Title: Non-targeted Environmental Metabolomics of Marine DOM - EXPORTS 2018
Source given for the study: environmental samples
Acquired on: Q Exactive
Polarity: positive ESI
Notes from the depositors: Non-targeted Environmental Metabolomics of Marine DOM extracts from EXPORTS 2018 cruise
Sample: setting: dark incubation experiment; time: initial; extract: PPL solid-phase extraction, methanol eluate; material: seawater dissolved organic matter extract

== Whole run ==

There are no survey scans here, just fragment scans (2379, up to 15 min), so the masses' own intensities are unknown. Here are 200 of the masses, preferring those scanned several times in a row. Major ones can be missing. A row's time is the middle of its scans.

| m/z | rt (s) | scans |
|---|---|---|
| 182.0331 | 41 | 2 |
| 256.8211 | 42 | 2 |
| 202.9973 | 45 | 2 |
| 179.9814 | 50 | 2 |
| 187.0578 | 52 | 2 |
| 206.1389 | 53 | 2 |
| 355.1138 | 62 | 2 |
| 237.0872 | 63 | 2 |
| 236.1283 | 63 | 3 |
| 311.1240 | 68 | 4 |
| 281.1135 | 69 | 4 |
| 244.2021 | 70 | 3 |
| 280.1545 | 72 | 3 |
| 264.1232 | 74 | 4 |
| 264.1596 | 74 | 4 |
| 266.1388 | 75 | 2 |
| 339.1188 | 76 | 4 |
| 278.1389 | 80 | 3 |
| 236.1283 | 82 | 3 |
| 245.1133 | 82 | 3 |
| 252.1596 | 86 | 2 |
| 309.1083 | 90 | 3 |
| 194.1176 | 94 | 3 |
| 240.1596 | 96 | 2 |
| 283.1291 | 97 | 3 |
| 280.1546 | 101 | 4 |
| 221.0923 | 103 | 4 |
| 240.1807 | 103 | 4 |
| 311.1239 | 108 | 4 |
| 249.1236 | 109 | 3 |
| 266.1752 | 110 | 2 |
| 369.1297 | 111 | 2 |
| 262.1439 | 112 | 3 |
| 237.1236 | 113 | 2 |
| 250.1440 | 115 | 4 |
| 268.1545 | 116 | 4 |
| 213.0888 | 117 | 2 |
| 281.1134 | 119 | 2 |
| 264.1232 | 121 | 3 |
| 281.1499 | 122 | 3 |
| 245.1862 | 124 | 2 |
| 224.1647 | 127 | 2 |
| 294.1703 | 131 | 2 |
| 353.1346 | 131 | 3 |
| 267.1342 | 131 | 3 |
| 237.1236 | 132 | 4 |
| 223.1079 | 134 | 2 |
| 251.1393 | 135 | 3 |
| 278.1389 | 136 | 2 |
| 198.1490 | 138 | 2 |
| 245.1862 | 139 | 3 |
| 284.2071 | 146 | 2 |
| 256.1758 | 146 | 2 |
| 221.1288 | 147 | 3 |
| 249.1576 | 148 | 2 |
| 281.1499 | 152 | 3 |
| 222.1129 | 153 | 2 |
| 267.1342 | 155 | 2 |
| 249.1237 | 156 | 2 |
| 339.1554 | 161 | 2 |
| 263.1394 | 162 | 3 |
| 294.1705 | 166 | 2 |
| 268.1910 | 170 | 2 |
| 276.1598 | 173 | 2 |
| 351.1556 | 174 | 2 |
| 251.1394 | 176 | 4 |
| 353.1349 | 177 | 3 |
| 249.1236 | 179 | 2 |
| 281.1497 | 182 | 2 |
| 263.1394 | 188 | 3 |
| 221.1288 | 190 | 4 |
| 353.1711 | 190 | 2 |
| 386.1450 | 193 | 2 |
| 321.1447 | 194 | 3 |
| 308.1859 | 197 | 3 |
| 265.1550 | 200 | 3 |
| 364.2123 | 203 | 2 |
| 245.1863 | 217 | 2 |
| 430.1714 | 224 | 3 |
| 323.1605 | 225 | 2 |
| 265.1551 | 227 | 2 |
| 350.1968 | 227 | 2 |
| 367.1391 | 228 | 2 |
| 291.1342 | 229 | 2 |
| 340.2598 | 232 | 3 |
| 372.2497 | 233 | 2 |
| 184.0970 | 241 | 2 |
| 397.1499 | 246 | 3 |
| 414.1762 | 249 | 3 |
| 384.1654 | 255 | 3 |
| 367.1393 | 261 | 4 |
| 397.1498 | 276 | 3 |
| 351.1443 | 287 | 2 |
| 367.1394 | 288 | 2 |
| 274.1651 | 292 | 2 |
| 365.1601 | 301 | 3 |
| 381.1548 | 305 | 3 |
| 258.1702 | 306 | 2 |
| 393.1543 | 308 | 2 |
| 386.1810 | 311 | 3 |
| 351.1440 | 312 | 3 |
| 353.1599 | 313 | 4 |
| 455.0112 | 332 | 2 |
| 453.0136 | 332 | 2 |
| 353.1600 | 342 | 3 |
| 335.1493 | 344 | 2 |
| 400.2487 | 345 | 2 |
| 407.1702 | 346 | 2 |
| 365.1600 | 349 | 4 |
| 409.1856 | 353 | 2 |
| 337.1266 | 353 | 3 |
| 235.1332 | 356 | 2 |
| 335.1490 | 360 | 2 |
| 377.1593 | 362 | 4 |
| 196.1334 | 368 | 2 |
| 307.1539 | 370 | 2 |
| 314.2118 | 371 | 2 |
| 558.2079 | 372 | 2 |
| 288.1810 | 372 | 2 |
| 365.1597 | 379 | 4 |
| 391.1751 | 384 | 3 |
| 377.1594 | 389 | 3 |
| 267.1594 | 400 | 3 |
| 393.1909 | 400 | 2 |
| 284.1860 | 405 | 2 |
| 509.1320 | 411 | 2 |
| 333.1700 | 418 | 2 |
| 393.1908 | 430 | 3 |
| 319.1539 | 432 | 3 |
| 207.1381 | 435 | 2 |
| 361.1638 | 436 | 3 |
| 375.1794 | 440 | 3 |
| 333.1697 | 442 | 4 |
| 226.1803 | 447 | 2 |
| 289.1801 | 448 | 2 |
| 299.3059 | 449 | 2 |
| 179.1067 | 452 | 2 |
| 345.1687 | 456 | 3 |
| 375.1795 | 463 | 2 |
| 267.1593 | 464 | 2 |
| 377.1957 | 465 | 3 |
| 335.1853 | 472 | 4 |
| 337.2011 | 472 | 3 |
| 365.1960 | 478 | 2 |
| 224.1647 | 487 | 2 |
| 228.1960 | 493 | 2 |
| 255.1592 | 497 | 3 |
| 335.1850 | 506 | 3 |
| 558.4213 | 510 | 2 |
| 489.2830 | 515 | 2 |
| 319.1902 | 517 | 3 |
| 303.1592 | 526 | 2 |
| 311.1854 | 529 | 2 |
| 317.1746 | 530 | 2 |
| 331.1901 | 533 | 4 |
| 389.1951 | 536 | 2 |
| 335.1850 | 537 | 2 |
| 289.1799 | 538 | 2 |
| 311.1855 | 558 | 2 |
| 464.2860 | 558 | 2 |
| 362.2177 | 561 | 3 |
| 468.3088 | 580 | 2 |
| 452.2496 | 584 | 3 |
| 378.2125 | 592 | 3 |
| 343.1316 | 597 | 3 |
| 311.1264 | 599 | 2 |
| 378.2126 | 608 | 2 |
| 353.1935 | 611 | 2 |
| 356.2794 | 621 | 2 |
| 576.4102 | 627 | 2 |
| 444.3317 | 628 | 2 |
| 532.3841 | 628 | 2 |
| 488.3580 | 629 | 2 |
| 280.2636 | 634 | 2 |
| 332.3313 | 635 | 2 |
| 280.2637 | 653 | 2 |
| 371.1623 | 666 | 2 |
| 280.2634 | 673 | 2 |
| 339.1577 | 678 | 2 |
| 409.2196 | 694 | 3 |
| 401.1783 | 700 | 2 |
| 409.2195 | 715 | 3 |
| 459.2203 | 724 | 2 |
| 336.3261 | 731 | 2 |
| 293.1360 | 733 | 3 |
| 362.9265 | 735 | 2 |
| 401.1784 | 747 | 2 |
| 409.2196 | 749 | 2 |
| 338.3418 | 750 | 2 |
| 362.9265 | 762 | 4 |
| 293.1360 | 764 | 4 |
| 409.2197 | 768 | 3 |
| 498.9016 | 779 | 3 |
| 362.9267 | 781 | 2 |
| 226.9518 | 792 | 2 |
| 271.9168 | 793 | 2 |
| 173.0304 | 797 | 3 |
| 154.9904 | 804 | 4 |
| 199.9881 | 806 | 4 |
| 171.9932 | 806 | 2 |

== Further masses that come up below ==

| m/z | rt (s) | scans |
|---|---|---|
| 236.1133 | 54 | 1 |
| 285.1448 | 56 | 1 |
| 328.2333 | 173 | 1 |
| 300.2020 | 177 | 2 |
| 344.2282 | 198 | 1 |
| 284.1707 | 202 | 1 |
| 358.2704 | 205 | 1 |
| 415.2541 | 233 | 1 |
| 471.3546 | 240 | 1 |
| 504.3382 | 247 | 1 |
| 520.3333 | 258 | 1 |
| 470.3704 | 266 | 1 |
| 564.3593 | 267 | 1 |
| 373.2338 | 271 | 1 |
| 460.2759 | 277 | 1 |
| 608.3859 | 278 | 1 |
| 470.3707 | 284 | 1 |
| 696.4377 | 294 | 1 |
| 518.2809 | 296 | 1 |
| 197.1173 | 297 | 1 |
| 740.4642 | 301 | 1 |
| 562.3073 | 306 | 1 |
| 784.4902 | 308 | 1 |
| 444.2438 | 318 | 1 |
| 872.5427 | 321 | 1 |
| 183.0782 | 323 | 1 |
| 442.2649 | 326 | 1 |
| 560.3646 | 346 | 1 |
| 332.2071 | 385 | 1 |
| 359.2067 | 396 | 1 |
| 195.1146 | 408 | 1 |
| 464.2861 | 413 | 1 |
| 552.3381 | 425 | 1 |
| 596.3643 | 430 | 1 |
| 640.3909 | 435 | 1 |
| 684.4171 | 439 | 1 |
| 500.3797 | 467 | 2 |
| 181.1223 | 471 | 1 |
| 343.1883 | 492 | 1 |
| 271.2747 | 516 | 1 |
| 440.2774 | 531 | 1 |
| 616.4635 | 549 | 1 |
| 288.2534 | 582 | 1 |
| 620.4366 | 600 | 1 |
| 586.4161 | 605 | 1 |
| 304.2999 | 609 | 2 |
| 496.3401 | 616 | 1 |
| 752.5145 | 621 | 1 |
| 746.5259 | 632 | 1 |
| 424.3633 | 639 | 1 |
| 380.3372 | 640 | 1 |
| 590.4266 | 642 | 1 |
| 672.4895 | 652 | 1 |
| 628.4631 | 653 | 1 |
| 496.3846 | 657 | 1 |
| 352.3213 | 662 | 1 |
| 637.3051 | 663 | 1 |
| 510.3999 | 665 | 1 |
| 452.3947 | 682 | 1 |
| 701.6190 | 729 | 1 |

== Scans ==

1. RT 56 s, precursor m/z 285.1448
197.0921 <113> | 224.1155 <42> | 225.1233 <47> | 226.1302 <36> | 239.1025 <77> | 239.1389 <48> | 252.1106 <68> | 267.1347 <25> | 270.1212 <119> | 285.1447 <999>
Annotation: Precursor loses H2O to 267.1347, CH2O2 to 239.1389, C2H6O to 239.1025, C2H4O2 to 225.1233. Likely Palythene, CC=CNC1=C(OC)C(=NCC(=O)O)CC(O)(CO)C1 (C13H20N2O5, [M+H]+).
Ranked candidates for C13H20N2O5 [M+H]+:
Palythene, CC=CNC1=C(OC)C(=NCC(=O)O)CC(O)(CO)C1, p=0.75
none of these, p=0.25

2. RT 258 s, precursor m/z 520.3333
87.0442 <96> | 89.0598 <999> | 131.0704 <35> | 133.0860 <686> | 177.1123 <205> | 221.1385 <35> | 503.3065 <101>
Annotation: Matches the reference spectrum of undecaethylene glycol. Formula C22H46O12, ion [M+NH4]+, structure OCCOCCOCCOCCOCCOCCOCCOCCOCCOCCOCCO.

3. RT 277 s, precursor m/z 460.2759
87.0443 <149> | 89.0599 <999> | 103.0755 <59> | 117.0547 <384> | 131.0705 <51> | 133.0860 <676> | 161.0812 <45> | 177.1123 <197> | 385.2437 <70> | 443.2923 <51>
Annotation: Likely COC(=O)COCCOCCOCCOCCOCCOCCOCCOCCO (C19H38O11, [M+NH4]+). Likely class: Carboxylic acids and derivatives.
Ranked candidates for C19H38O11 [M+NH4]+:
COC(=O)COCCOCCOCCOCCOCCOCCOCCOCCO, p=0.71
O=C(O)CCOCCOCCOCCOCCOCCOCCOCCOCCO, p=0.05
none of these, p=0.24

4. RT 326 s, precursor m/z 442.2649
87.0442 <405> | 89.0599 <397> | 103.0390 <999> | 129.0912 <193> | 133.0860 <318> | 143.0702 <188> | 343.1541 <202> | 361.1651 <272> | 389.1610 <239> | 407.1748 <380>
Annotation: Tentatively C=CCOCCOCCOCCOCCOCCOCCOCCOCC(=O)O or a related isomer (C19H36O10, [M+NH4]+).
Ranked candidates for C19H36O10 [M+NH4]+:
C=CCOCCOCCOCCOCCOCCOCCOCCOCC(=O)O, p=0.23
none of these, p=0.77

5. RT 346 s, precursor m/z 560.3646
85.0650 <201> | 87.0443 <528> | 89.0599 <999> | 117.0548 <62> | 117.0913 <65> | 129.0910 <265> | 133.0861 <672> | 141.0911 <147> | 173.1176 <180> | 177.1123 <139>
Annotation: [M+NH4]+ of C25H50O12; best candidate, uncertain: C=CCOCCOCCOCCOCCOCCOCCOCCOCCOCCOCCOCCO. Likely class: Organooxygen compounds.
Ranked candidates for C25H50O12 [M+NH4]+:
C=CCOCCOCCOCCOCCOCCOCCOCCOCCOCCOCCOCCO, p=0.61
none of these, p=0.39

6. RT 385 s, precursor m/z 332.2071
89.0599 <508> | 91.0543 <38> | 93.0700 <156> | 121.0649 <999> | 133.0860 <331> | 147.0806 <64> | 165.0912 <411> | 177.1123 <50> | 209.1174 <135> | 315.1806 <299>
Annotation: Precursor loses NH3 to 315.1806. Likely 2-[2-[2-[2-(2-phenoxyethoxy)ethoxy]ethoxy]ethoxy]ethanol, OCCOCCOCCOCCOCCOc1ccccc1 (C16H26O6, [M+NH4]+). Likely class: Phenol ethers.
Ranked candidates for C16H26O6 [M+NH4]+:
2-[2-[2-[2-(2-phenoxyethoxy)ethoxy]ethoxy]ethoxy]ethanol, OCCOCCOCCOCCOCCOc1ccccc1, p=0.76
none of these, p=0.24

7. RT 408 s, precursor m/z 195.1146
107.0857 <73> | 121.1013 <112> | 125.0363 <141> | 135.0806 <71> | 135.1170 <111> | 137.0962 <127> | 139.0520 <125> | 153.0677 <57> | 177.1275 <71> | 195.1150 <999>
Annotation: Precursor loses C3H6 to 153.0677, C4H8 to 139.0520. Tentatively Octylphosphonic acid, CCCCCCCCP(=O)(O)O or a related isomer (C8H19O3P, [M+H]+).

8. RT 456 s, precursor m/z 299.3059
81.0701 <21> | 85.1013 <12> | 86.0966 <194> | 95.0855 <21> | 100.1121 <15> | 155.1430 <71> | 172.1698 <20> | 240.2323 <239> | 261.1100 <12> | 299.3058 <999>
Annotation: Precursor loses C3H9N to 240.2323. Likely N-(4-aminobutyl)tetradecanamide, CCCCCCCCCCCCCC(=O)NCCCCN or a close isomer (C18H38N2O, [M+H]+).

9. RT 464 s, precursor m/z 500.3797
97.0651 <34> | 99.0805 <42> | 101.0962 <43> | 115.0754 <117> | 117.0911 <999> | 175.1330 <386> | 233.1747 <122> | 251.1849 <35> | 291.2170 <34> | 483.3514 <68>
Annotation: Likely PPG (8), CC(O)COC(C)COC(C)COC(C)COC(C)COC(C)COC(C)COC(C)CO (C24H50O9, [M+NH4]+). Likely class: Organooxygen compounds.
Ranked candidates for C24H50O9 [M+NH4]+:
PPG (8), CC(O)COC(C)COC(C)COC(C)COC(C)COC(C)COC(C)COC(C)CO, p=0.75
OCCCOCCCOCCCOCCCOCCCOCCCOCCCOCCCO, p=0.05
CC(O)COC(C)COC(C)COC(C)COCC(C)OCC(C)OCC(C)OCC(C)O, p=0.04
none of these, p=0.16

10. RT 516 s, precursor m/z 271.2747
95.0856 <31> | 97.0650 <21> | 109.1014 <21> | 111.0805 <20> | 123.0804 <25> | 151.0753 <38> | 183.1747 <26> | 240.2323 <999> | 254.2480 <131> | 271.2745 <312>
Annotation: Precursor loses NH3 to 254.2480, CH5N to 240.2323. Tentatively N-[3-(methylamino)propyl]dodecanamide, CCCCCCCCCCCC(=O)NCCCNC or a related isomer (C16H34N2O, [M+H]+).

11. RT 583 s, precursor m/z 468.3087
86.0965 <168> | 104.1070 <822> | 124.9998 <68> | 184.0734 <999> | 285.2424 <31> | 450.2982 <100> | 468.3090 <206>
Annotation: Level 3: LPC 14:0 | C22H46NO7P | [M+H]+. Branching and the place of the chain on the backbone are not determined.

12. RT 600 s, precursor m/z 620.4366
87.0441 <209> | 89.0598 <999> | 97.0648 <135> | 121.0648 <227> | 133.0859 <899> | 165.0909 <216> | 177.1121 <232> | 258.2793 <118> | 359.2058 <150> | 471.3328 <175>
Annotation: Tentatively CCCCCCCCc1ccc(OCCOCCOCCOCCOCCOCCOCCOCCOCCO)cc1 or a related isomer (C32H58O10, [M+NH4]+).

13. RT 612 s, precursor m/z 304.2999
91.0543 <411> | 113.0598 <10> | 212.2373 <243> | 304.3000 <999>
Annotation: Benzododecinium, CCCCCCCCCCCC[N+](C)(C)Cc1ccccc1 or a close isomer (C21H38N, [M]+).

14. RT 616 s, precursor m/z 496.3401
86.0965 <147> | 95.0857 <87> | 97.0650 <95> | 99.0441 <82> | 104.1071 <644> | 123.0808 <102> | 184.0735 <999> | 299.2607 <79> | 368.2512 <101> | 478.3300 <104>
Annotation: Fragments are those of a lysophosphatidylcholine. Mass fits LPC 16:0, C24H50NO7P, as [M+H]+. Branching and the place of the chain on the backbone are not determined.

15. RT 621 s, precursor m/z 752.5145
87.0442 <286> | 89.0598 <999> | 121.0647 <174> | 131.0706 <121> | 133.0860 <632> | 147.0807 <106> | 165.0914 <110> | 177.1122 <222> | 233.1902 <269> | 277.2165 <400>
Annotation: [M+NH4]+ of C38H70O13; best candidate, uncertain: CC(C)(C)CC(C)(C)c1ccc(OCCOCCOCCOCCOCCOCCOCCOCCOCCOCCOCCOCCO)cc1.
Ranked candidates for C38H70O13 [M+NH4]+:
CC(C)(C)CC(C)(C)c1ccc(OCCOCCOCCOCCOCCOCCOCCOCCOCCOCCOCCOCCO)cc1, p=0.59
CCCCCCCCc1ccc(OCCOCCOCCOCCOCCOCCOCCOCCOCCOCCOCCOCCO)cc1, p=0.08
none of these, p=0.33

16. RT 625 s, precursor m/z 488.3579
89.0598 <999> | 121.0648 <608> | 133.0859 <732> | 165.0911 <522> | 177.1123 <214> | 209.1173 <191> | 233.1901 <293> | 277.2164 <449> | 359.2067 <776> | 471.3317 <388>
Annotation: Precursor loses NH3 to 471.3317. Likely CC(C)(C)CC(C)(C)c1ccc(OCCOCCOCCOCCOCCOCCO)cc1 (C26H46O7, [M+NH4]+).
Ranked candidates for C26H46O7 [M+NH4]+:
CC(C)(C)CC(C)(C)c1ccc(OCCOCCOCCOCCOCCOCCO)cc1, p=0.78
none of these, p=0.22

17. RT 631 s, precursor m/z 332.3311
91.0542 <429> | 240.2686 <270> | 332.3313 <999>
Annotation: Benzyl-dimethyl-tetradecylammonium, CCCCCCCCCCCCCC[N+](C)(C)Cc1ccccc1 or a close isomer (C23H42N, [M]+).

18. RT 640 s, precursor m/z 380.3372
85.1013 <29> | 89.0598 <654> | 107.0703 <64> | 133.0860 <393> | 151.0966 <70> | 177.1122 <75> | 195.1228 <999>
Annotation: Tentatively 3,6,9,12-Tetraoxatetracosan-1-ol, CCCCCCCCCCCCOCCOCCOCCOCCO or a related isomer (C20H42O5, [M+NH4]+).

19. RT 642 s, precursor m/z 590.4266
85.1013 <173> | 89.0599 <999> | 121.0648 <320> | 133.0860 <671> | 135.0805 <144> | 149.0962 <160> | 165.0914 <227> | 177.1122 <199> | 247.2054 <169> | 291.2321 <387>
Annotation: Tentatively CCCCCCCCCc1ccc(OCCOCCOCCOCCOCCOCCOCCOCCO)cc1 or a related isomer (C31H56O9, [M+NH4]+).
Ranked candidates for C31H56O9 [M+NH4]+:
CCCCCCCCCc1ccc(OCCOCCOCCOCCOCCOCCOCCOCCO)cc1, p=0.30
CCCCCCC(C)(C)c1ccc(OCCOCCOCCOCCOCCOCCOCCOCCO)cc1, p=0.20
none of these, p=0.50

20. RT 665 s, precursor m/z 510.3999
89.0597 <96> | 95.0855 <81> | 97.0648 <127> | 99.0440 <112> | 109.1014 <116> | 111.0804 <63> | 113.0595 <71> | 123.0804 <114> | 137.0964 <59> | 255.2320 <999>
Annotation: Tentatively CCCCCCCCCCCCCC(=O)OCCOCCOCCOCCOCCOCCO or a related isomer (C26H52O8, [M+NH4]+).
Ranked candidates for C26H52O8 [M+NH4]+:
CCCCCCCCCCCCCC(=O)OCCOCCOCCOCCOCCOCCO, p=0.36
none of these, p=0.64

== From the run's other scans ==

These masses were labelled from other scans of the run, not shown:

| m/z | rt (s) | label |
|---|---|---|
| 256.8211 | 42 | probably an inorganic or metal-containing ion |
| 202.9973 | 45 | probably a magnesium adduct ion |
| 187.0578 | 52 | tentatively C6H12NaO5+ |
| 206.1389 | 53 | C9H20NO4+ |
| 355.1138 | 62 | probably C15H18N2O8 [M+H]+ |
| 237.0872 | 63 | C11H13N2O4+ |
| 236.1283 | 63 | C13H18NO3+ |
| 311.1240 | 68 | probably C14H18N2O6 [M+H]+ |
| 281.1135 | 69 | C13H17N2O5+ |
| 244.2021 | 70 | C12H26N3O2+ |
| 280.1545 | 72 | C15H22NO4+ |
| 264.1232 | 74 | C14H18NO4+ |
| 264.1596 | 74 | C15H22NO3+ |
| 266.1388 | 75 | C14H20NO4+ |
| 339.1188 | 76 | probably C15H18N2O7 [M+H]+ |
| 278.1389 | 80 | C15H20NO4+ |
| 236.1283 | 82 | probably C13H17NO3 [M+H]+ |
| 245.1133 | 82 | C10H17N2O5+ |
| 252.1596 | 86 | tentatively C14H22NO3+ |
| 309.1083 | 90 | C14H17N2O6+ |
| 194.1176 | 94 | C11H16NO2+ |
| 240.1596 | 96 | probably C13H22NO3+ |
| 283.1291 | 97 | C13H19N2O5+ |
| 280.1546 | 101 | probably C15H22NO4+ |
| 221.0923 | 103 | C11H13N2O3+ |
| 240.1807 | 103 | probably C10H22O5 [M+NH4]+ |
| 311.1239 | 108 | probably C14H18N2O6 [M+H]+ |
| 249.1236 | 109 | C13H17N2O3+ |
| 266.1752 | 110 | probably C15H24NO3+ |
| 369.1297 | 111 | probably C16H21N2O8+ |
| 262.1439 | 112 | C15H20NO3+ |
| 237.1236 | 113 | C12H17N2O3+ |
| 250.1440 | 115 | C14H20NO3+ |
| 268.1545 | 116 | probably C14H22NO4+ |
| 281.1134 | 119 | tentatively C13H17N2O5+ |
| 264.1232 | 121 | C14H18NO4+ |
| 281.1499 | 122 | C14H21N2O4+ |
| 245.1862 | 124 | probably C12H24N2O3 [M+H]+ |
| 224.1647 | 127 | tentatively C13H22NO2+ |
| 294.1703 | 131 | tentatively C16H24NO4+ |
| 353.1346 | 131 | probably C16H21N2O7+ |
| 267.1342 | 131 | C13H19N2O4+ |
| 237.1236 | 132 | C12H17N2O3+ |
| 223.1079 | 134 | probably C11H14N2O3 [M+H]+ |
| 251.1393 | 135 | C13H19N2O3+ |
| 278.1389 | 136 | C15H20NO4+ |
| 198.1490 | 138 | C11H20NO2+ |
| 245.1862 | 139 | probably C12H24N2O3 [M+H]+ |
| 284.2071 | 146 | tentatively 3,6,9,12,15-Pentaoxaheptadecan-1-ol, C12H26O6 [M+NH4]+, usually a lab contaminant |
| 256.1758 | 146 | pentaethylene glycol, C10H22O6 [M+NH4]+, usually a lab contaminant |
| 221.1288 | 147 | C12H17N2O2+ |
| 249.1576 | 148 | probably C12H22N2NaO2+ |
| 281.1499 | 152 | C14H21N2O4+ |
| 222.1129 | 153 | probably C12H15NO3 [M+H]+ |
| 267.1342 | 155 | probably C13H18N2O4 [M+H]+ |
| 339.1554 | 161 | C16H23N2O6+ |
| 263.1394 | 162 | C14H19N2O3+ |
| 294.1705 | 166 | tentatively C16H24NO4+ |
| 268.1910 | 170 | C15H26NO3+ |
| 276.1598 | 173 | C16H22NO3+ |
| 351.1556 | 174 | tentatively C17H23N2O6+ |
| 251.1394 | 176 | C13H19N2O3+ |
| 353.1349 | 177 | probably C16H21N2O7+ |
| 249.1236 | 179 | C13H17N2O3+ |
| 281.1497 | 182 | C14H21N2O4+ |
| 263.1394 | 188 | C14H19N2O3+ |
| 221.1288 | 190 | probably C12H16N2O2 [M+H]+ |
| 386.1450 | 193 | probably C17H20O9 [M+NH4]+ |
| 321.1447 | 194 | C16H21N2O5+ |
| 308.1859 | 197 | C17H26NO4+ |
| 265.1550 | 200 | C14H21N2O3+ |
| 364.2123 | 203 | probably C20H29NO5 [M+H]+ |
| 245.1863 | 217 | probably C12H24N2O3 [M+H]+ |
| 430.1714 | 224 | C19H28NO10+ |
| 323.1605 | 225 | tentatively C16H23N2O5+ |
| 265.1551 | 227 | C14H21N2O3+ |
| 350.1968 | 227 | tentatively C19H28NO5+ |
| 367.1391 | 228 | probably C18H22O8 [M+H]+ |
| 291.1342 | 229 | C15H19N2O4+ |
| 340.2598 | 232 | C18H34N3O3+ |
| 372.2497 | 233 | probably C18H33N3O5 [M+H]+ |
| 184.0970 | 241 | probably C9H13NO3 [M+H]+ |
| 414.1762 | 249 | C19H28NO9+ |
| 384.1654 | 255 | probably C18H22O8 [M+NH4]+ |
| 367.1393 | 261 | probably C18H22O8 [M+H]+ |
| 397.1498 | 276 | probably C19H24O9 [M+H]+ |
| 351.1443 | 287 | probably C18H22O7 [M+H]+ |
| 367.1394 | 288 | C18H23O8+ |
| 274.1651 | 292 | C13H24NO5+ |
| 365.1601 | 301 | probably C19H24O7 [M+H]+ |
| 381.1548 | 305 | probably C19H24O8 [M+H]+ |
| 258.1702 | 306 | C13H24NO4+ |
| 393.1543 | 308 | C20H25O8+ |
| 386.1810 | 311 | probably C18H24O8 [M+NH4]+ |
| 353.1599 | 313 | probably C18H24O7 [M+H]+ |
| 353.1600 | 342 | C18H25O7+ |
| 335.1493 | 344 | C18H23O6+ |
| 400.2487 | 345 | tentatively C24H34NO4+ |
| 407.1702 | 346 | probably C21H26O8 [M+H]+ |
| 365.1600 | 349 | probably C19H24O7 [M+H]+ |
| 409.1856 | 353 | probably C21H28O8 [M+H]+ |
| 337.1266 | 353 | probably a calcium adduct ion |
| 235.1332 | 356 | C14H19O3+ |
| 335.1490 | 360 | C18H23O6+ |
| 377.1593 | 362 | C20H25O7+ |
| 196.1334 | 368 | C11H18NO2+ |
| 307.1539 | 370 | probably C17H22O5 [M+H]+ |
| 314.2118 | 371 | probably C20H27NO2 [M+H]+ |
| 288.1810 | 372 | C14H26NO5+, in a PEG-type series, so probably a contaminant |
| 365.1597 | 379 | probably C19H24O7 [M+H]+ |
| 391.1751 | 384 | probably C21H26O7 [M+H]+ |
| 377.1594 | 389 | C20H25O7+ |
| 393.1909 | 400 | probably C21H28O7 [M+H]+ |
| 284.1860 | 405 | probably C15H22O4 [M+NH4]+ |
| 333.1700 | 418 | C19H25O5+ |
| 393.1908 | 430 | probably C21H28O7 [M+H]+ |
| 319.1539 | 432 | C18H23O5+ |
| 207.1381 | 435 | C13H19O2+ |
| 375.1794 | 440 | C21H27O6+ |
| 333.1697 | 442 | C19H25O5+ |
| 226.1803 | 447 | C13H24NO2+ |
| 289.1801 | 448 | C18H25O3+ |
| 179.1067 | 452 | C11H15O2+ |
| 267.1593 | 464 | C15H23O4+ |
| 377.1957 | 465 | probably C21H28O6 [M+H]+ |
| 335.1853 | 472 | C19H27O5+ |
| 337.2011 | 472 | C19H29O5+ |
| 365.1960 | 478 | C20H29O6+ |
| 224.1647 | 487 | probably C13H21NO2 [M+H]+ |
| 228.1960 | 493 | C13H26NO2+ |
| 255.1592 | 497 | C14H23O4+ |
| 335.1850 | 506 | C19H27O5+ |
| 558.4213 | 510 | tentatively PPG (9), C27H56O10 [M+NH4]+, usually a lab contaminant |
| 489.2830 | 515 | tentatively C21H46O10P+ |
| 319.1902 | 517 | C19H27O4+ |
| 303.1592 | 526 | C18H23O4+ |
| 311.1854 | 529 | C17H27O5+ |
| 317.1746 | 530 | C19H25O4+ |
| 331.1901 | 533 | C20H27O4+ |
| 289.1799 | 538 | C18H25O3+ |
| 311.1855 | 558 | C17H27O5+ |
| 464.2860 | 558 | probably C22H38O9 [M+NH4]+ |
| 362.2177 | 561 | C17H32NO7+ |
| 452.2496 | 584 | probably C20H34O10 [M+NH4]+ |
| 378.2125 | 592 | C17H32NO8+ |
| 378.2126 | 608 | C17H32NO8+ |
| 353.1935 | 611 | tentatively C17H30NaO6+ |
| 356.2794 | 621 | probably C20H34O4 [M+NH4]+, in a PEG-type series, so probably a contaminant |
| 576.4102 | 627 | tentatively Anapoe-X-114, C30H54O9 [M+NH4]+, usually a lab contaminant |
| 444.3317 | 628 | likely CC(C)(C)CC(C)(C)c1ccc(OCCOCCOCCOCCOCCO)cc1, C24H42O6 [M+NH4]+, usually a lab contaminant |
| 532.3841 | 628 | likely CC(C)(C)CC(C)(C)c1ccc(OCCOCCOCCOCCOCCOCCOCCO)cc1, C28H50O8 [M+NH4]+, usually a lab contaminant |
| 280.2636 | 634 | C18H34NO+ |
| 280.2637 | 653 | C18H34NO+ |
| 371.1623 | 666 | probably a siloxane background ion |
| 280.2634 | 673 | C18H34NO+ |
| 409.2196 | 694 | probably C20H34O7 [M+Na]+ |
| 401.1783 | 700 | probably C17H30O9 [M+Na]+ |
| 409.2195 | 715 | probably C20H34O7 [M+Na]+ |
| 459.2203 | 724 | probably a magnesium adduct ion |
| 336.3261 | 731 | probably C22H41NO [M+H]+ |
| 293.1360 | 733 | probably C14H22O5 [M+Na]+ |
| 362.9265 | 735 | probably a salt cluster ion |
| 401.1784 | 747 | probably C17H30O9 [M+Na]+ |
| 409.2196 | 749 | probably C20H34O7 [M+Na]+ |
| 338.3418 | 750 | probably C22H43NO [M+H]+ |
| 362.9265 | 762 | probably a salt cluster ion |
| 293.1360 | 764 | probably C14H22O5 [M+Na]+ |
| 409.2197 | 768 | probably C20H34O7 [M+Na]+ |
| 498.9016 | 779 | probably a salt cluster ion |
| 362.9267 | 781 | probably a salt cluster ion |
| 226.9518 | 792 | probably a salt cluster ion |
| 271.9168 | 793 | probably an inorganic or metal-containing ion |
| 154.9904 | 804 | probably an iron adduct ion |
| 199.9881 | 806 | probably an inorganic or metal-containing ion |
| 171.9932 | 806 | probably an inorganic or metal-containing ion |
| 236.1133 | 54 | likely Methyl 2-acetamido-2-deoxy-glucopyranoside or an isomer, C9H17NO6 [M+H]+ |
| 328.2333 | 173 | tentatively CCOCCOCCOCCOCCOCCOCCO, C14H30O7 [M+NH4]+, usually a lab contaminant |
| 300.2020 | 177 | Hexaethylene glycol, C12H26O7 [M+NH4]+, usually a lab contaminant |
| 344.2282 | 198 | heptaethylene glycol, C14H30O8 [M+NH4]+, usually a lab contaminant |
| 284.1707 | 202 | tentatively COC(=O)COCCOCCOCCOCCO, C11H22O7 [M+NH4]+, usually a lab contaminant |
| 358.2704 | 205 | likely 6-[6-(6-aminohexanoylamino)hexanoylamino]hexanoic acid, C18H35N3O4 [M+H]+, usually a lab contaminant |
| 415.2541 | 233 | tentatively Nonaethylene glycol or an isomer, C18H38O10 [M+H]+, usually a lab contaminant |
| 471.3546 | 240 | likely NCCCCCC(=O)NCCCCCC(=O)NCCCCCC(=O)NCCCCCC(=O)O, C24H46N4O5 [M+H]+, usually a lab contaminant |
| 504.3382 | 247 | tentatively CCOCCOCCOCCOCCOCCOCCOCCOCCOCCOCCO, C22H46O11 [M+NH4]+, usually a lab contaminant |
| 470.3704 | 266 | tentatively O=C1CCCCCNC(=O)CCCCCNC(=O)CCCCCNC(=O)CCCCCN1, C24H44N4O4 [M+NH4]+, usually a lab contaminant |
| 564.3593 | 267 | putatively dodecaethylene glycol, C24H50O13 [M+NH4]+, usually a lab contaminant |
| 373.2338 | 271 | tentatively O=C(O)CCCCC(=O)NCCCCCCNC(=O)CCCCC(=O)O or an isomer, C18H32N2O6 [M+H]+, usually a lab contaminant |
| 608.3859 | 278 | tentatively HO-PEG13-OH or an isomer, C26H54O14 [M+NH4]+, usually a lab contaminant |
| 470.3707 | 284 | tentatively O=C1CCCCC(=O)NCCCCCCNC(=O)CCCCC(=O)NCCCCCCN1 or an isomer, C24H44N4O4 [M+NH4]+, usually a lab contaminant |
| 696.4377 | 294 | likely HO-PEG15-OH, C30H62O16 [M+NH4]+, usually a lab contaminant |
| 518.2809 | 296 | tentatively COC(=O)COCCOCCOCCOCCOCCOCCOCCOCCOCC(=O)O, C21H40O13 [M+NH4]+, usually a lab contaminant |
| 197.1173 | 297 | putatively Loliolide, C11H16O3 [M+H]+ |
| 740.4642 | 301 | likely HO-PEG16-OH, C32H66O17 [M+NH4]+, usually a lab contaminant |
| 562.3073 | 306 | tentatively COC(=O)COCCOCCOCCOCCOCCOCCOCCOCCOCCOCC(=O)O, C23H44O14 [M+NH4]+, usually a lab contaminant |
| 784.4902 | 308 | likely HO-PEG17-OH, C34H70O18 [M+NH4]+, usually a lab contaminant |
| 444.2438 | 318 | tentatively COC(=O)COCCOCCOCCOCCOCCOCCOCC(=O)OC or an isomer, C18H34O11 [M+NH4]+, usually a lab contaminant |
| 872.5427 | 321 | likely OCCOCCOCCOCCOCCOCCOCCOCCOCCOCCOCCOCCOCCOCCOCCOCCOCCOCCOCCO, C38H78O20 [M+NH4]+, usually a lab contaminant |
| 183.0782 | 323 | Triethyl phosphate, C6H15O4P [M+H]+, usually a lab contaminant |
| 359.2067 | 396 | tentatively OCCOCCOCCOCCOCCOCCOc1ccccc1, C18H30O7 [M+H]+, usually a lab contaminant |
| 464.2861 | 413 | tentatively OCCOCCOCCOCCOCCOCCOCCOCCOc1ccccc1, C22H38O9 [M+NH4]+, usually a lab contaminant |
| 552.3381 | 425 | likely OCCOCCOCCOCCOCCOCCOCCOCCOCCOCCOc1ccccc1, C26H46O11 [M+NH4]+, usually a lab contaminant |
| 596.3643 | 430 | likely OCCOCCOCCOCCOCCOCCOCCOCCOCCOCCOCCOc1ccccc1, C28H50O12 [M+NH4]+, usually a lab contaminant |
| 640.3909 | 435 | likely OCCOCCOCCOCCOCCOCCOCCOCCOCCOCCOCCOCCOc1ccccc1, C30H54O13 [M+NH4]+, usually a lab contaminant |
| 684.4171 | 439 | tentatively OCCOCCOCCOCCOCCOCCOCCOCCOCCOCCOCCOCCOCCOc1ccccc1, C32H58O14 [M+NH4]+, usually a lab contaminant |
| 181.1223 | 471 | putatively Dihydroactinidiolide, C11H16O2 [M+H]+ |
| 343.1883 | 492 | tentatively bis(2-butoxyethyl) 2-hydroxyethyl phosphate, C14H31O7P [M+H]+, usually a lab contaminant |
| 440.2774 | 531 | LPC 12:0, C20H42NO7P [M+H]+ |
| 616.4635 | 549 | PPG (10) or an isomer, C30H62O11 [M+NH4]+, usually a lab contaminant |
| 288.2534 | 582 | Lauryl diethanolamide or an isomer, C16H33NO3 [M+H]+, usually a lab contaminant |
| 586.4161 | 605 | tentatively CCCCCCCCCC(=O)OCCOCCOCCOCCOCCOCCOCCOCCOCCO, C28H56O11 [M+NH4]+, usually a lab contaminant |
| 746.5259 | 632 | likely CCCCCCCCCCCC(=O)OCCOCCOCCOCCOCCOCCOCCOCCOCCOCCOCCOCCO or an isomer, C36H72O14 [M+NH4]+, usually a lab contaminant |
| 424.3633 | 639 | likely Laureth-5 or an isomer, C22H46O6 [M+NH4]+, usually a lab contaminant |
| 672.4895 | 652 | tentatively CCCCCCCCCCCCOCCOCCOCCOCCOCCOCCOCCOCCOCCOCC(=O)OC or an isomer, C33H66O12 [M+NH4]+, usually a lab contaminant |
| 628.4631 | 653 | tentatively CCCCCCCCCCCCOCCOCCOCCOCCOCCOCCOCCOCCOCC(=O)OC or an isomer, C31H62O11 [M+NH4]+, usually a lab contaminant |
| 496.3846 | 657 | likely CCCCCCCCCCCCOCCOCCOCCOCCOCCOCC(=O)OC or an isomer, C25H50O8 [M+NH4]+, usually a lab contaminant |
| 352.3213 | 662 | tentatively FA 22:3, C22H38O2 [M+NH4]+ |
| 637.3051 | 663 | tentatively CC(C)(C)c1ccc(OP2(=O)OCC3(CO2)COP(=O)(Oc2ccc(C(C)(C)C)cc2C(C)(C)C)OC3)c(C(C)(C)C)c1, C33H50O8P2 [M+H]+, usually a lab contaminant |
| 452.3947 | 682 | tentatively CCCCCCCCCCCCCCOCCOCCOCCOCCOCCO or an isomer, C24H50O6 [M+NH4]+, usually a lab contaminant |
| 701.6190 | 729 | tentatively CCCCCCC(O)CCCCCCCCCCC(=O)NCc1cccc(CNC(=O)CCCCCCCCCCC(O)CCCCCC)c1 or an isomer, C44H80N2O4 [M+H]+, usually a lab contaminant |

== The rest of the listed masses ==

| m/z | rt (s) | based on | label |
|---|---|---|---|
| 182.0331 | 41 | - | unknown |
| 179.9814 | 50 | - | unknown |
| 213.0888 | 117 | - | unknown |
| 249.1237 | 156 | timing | probably [M+H-H2O]+ of the molecule that gives 267.1342 (C13H18N2O4) |
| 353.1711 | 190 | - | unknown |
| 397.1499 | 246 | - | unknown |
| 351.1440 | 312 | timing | probably [M+H-H2O]+ of the molecule that gives 386.1810 (C18H24O8) |
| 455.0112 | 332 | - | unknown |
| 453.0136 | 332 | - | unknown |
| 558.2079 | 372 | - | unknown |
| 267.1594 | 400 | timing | probably [M+H]+ of the molecule that gives 284.1860 (C15H22O4) |
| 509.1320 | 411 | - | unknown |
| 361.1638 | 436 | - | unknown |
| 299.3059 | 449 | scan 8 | likely N-(4-aminobutyl)tetradecanamide or an isomer, C18H38N2O [M+H]+ |
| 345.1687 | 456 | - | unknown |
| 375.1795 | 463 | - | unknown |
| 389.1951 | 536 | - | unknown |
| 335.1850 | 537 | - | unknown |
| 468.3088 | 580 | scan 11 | LPC 14:0, C22H46NO7P [M+H]+ |
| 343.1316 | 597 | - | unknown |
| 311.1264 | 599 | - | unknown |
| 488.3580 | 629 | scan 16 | likely CC(C)(C)CC(C)(C)c1ccc(OCCOCCOCCOCCOCCOCCO)cc1, C26H46O7 [M+NH4]+, usually a lab contaminant |
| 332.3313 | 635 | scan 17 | Benzyl-dimethyl-tetradecylammonium or an isomer, C23H42N [M]+, usually a lab contaminant |
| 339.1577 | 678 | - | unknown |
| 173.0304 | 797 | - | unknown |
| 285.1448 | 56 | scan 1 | likely Palythene, C13H20N2O5 [M+H]+ |
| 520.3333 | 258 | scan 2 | putatively undecaethylene glycol, C22H46O12 [M+NH4]+, usually a lab contaminant |
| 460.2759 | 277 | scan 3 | likely COC(=O)COCCOCCOCCOCCOCCOCCOCCOCCO, C19H38O11 [M+NH4]+, usually a lab contaminant |
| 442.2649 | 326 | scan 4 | tentatively C=CCOCCOCCOCCOCCOCCOCCOCCOCC(=O)O or an isomer, C19H36O10 [M+NH4]+, usually a lab contaminant |
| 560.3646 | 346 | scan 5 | tentatively C=CCOCCOCCOCCOCCOCCOCCOCCOCCOCCOCCOCCO, C25H50O12 [M+NH4]+, usually a lab contaminant |
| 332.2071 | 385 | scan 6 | likely 2-[2-[2-[2-(2-phenoxyethoxy)ethoxy]ethoxy]ethoxy]ethanol, C16H26O6 [M+NH4]+, usually a lab contaminant |
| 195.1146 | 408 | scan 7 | tentatively Octylphosphonic acid or an isomer, C8H19O3P [M+H]+, usually a lab contaminant |
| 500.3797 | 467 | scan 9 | likely PPG (8), C24H50O9 [M+NH4]+, usually a lab contaminant |
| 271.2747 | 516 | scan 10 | tentatively N-[3-(methylamino)propyl]dodecanamide or an isomer, C16H34N2O [M+H]+, usually a lab contaminant |
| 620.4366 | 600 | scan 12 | tentatively CCCCCCCCc1ccc(OCCOCCOCCOCCOCCOCCOCCOCCOCCO)cc1 or an isomer, C32H58O10 [M+NH4]+, usually a lab contaminant |
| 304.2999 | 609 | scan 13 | Benzododecinium or an isomer, C21H38N [M]+, usually a lab contaminant |
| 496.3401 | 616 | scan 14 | LPC 16:0, C24H50NO7P [M+H]+ |
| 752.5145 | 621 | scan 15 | tentatively CC(C)(C)CC(C)(C)c1ccc(OCCOCCOCCOCCOCCOCCOCCOCCOCCOCCOCCOCCO)cc1, C38H70O13 [M+NH4]+, usually a lab contaminant |
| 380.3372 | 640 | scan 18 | tentatively 3,6,9,12-Tetraoxatetracosan-1-ol or an isomer, C20H42O5 [M+NH4]+, usually a lab contaminant |
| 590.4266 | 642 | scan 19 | tentatively CCCCCCCCCc1ccc(OCCOCCOCCOCCOCCOCCOCCOCCO)cc1 or an isomer, C31H56O9 [M+NH4]+, usually a lab contaminant |
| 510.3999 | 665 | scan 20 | tentatively CCCCCCCCCCCCCC(=O)OCCOCCOCCOCCOCCOCCO or an isomer, C26H52O8 [M+NH4]+, usually a lab contaminant |

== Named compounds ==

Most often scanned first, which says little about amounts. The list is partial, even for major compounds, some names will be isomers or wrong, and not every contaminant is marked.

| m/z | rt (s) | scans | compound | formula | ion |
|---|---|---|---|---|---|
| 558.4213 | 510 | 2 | tentatively PPG (9), usually a lab contaminant | C27H56O10 | [M+NH4]+ |
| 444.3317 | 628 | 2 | likely CC(C)(C)CC(C)(C)c1ccc(OCCOCCOCCOCCOCCO)cc1, usually a lab contaminant | C24H42O6 | [M+NH4]+ |
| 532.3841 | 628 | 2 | likely CC(C)(C)CC(C)(C)c1ccc(OCCOCCOCCOCCOCCOCCOCCO)cc1, usually a lab contaminant | C28H50O8 | [M+NH4]+ |
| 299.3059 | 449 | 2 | likely N-(4-aminobutyl)tetradecanamide or an isomer | C18H38N2O | [M+H]+ |
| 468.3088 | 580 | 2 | LPC 14:0 | C22H46NO7P | [M+H]+ |
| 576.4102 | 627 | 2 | tentatively Anapoe-X-114, usually a lab contaminant | C30H54O9 | [M+NH4]+ |
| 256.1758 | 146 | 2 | pentaethylene glycol, usually a lab contaminant | C10H22O6 | [M+NH4]+ |
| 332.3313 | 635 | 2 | Benzyl-dimethyl-tetradecylammonium or an isomer, usually a lab contaminant | C23H42N | [M]+ |
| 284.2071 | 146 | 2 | tentatively 3,6,9,12,15-Pentaoxaheptadecan-1-ol, usually a lab contaminant | C12H26O6 | [M+NH4]+ |
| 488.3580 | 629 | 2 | likely CC(C)(C)CC(C)(C)c1ccc(OCCOCCOCCOCCOCCOCCO)cc1, usually a lab contaminant | C26H46O7 | [M+NH4]+ |
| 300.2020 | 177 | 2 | Hexaethylene glycol, usually a lab contaminant | C12H26O7 | [M+NH4]+ |
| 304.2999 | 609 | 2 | Benzododecinium or an isomer, usually a lab contaminant | C21H38N | [M]+ |
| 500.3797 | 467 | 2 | likely PPG (8), usually a lab contaminant | C24H50O9 | [M+NH4]+ |
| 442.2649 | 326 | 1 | tentatively C=CCOCCOCCOCCOCCOCCOCCOCCOCC(=O)O or an isomer, usually a lab contaminant | C19H36O10 | [M+NH4]+ |
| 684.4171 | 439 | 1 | tentatively OCCOCCOCCOCCOCCOCCOCCOCCOCCOCCOCCOCCOCCOc1ccccc1, usually a lab contaminant | C32H58O14 | [M+NH4]+ |
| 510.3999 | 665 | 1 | tentatively CCCCCCCCCCCCCC(=O)OCCOCCOCCOCCOCCOCCO or an isomer, usually a lab contaminant | C26H52O8 | [M+NH4]+ |
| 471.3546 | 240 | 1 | likely NCCCCCC(=O)NCCCCCC(=O)NCCCCCC(=O)NCCCCCC(=O)O, usually a lab contaminant | C24H46N4O5 | [M+H]+ |
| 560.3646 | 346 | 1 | tentatively C=CCOCCOCCOCCOCCOCCOCCOCCOCCOCCOCCOCCO, usually a lab contaminant | C25H50O12 | [M+NH4]+ |
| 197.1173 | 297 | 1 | putatively Loliolide | C11H16O3 | [M+H]+ |
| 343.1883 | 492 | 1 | tentatively bis(2-butoxyethyl) 2-hydroxyethyl phosphate, usually a lab contaminant | C14H31O7P | [M+H]+ |
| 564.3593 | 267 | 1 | putatively dodecaethylene glycol, usually a lab contaminant | C24H50O13 | [M+NH4]+ |
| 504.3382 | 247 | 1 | tentatively CCOCCOCCOCCOCCOCCOCCOCCOCCOCCOCCO, usually a lab contaminant | C22H46O11 | [M+NH4]+ |
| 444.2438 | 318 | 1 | tentatively COC(=O)COCCOCCOCCOCCOCCOCCOCC(=O)OC or an isomer, usually a lab contaminant | C18H34O11 | [M+NH4]+ |
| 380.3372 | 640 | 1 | tentatively 3,6,9,12-Tetraoxatetracosan-1-ol or an isomer, usually a lab contaminant | C20H42O5 | [M+NH4]+ |
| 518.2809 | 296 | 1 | tentatively COC(=O)COCCOCCOCCOCCOCCOCCOCCOCCOCC(=O)O, usually a lab contaminant | C21H40O13 | [M+NH4]+ |
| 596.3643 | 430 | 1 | likely OCCOCCOCCOCCOCCOCCOCCOCCOCCOCCOCCOc1ccccc1, usually a lab contaminant | C28H50O12 | [M+NH4]+ |
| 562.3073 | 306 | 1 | tentatively COC(=O)COCCOCCOCCOCCOCCOCCOCCOCCOCCOCC(=O)O, usually a lab contaminant | C23H44O14 | [M+NH4]+ |
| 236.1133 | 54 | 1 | likely Methyl 2-acetamido-2-deoxy-glucopyranoside or an isomer | C9H17NO6 | [M+H]+ |
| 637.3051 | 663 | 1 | tentatively CC(C)(C)c1ccc(OP2(=O)OCC3(CO2)COP(=O)(Oc2ccc(C(C)(C)C)cc2C(C)(C)C)OC3)c(C(C)(C)C)c1, usually a lab contaminant | C33H50O8P2 | [M+H]+ |
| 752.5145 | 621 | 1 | tentatively CC(C)(C)CC(C)(C)c1ccc(OCCOCCOCCOCCOCCOCCOCCOCCOCCOCCOCCOCCO)cc1, usually a lab contaminant | C38H70O13 | [M+NH4]+ |
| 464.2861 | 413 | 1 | tentatively OCCOCCOCCOCCOCCOCCOCCOCCOc1ccccc1, usually a lab contaminant | C22H38O9 | [M+NH4]+ |
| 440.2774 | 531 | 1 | LPC 12:0 | C20H42NO7P | [M+H]+ |
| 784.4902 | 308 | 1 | likely HO-PEG17-OH, usually a lab contaminant | C34H70O18 | [M+NH4]+ |
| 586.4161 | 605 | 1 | tentatively CCCCCCCCCC(=O)OCCOCCOCCOCCOCCOCCOCCOCCOCCO, usually a lab contaminant | C28H56O11 | [M+NH4]+ |
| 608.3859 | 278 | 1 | tentatively HO-PEG13-OH or an isomer, usually a lab contaminant | C26H54O14 | [M+NH4]+ |
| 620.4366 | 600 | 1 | tentatively CCCCCCCCc1ccc(OCCOCCOCCOCCOCCOCCOCCOCCOCCO)cc1 or an isomer, usually a lab contaminant | C32H58O10 | [M+NH4]+ |
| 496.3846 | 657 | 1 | likely CCCCCCCCCCCCOCCOCCOCCOCCOCCOCC(=O)OC or an isomer, usually a lab contaminant | C25H50O8 | [M+NH4]+ |
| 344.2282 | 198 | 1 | heptaethylene glycol, usually a lab contaminant | C14H30O8 | [M+NH4]+ |
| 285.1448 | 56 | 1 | likely Palythene | C13H20N2O5 | [M+H]+ |
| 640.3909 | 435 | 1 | likely OCCOCCOCCOCCOCCOCCOCCOCCOCCOCCOCCOCCOc1ccccc1, usually a lab contaminant | C30H54O13 | [M+NH4]+ |
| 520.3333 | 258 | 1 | putatively undecaethylene glycol, usually a lab contaminant | C22H46O12 | [M+NH4]+ |
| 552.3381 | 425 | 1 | likely OCCOCCOCCOCCOCCOCCOCCOCCOCCOCCOc1ccccc1, usually a lab contaminant | C26H46O11 | [M+NH4]+ |
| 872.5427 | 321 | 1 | likely OCCOCCOCCOCCOCCOCCOCCOCCOCCOCCOCCOCCOCCOCCOCCOCCOCCOCCOCCO, usually a lab contaminant | C38H78O20 | [M+NH4]+ |
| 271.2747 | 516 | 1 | tentatively N-[3-(methylamino)propyl]dodecanamide or an isomer, usually a lab contaminant | C16H34N2O | [M+H]+ |
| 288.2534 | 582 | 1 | Lauryl diethanolamide or an isomer, usually a lab contaminant | C16H33NO3 | [M+H]+ |
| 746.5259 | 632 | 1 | likely CCCCCCCCCCCC(=O)OCCOCCOCCOCCOCCOCCOCCOCCOCCOCCOCCOCCO or an isomer, usually a lab contaminant | C36H72O14 | [M+NH4]+ |
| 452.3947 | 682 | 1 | tentatively CCCCCCCCCCCCCCOCCOCCOCCOCCOCCO or an isomer, usually a lab contaminant | C24H50O6 | [M+NH4]+ |
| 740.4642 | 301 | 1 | likely HO-PEG16-OH, usually a lab contaminant | C32H66O17 | [M+NH4]+ |
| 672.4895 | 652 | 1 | tentatively CCCCCCCCCCCCOCCOCCOCCOCCOCCOCCOCCOCCOCCOCC(=O)OC or an isomer, usually a lab contaminant | C33H66O12 | [M+NH4]+ |
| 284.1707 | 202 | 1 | tentatively COC(=O)COCCOCCOCCOCCO, usually a lab contaminant | C11H22O7 | [M+NH4]+ |
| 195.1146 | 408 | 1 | tentatively Octylphosphonic acid or an isomer, usually a lab contaminant | C8H19O3P | [M+H]+ |
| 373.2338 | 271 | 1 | tentatively O=C(O)CCCCC(=O)NCCCCCCNC(=O)CCCCC(=O)O or an isomer, usually a lab contaminant | C18H32N2O6 | [M+H]+ |
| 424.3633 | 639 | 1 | likely Laureth-5 or an isomer, usually a lab contaminant | C22H46O6 | [M+NH4]+ |
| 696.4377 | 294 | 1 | likely HO-PEG15-OH, usually a lab contaminant | C30H62O16 | [M+NH4]+ |
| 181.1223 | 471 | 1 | putatively Dihydroactinidiolide | C11H16O2 | [M+H]+ |
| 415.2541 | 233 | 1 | tentatively Nonaethylene glycol or an isomer, usually a lab contaminant | C18H38O10 | [M+H]+ |
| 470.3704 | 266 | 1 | tentatively O=C1CCCCCNC(=O)CCCCCNC(=O)CCCCCNC(=O)CCCCCN1, usually a lab contaminant | C24H44N4O4 | [M+NH4]+ |
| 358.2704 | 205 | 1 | likely 6-[6-(6-aminohexanoylamino)hexanoylamino]hexanoic acid, usually a lab contaminant | C18H35N3O4 | [M+H]+ |
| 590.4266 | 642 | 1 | tentatively CCCCCCCCCc1ccc(OCCOCCOCCOCCOCCOCCOCCOCCO)cc1 or an isomer, usually a lab contaminant | C31H56O9 | [M+NH4]+ |
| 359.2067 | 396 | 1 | tentatively OCCOCCOCCOCCOCCOCCOc1ccccc1, usually a lab contaminant | C18H30O7 | [M+H]+ |
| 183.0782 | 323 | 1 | Triethyl phosphate, usually a lab contaminant | C6H15O4P | [M+H]+ |
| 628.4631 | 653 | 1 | tentatively CCCCCCCCCCCCOCCOCCOCCOCCOCCOCCOCCOCCOCC(=O)OC or an isomer, usually a lab contaminant | C31H62O11 | [M+NH4]+ |
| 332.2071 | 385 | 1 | likely 2-[2-[2-[2-(2-phenoxyethoxy)ethoxy]ethoxy]ethoxy]ethanol, usually a lab contaminant | C16H26O6 | [M+NH4]+ |
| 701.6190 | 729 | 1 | tentatively CCCCCCC(O)CCCCCCCCCCC(=O)NCc1cccc(CNC(=O)CCCCCCCCCCC(O)CCCCCC)c1 or an isomer, usually a lab contaminant | C44H80N2O4 | [M+H]+ |
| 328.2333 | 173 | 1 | tentatively CCOCCOCCOCCOCCOCCOCCO, usually a lab contaminant | C14H30O7 | [M+NH4]+ |
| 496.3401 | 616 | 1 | LPC 16:0 | C24H50NO7P | [M+H]+ |
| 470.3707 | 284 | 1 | tentatively O=C1CCCCC(=O)NCCCCCCNC(=O)CCCCC(=O)NCCCCCCN1 or an isomer, usually a lab contaminant | C24H44N4O4 | [M+NH4]+ |
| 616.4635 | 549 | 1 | PPG (10) or an isomer, usually a lab contaminant | C30H62O11 | [M+NH4]+ |
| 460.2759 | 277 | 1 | likely COC(=O)COCCOCCOCCOCCOCCOCCOCCOCCO, usually a lab contaminant | C19H38O11 | [M+NH4]+ |
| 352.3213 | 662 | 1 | tentatively FA 22:3 | C22H38O2 | [M+NH4]+ |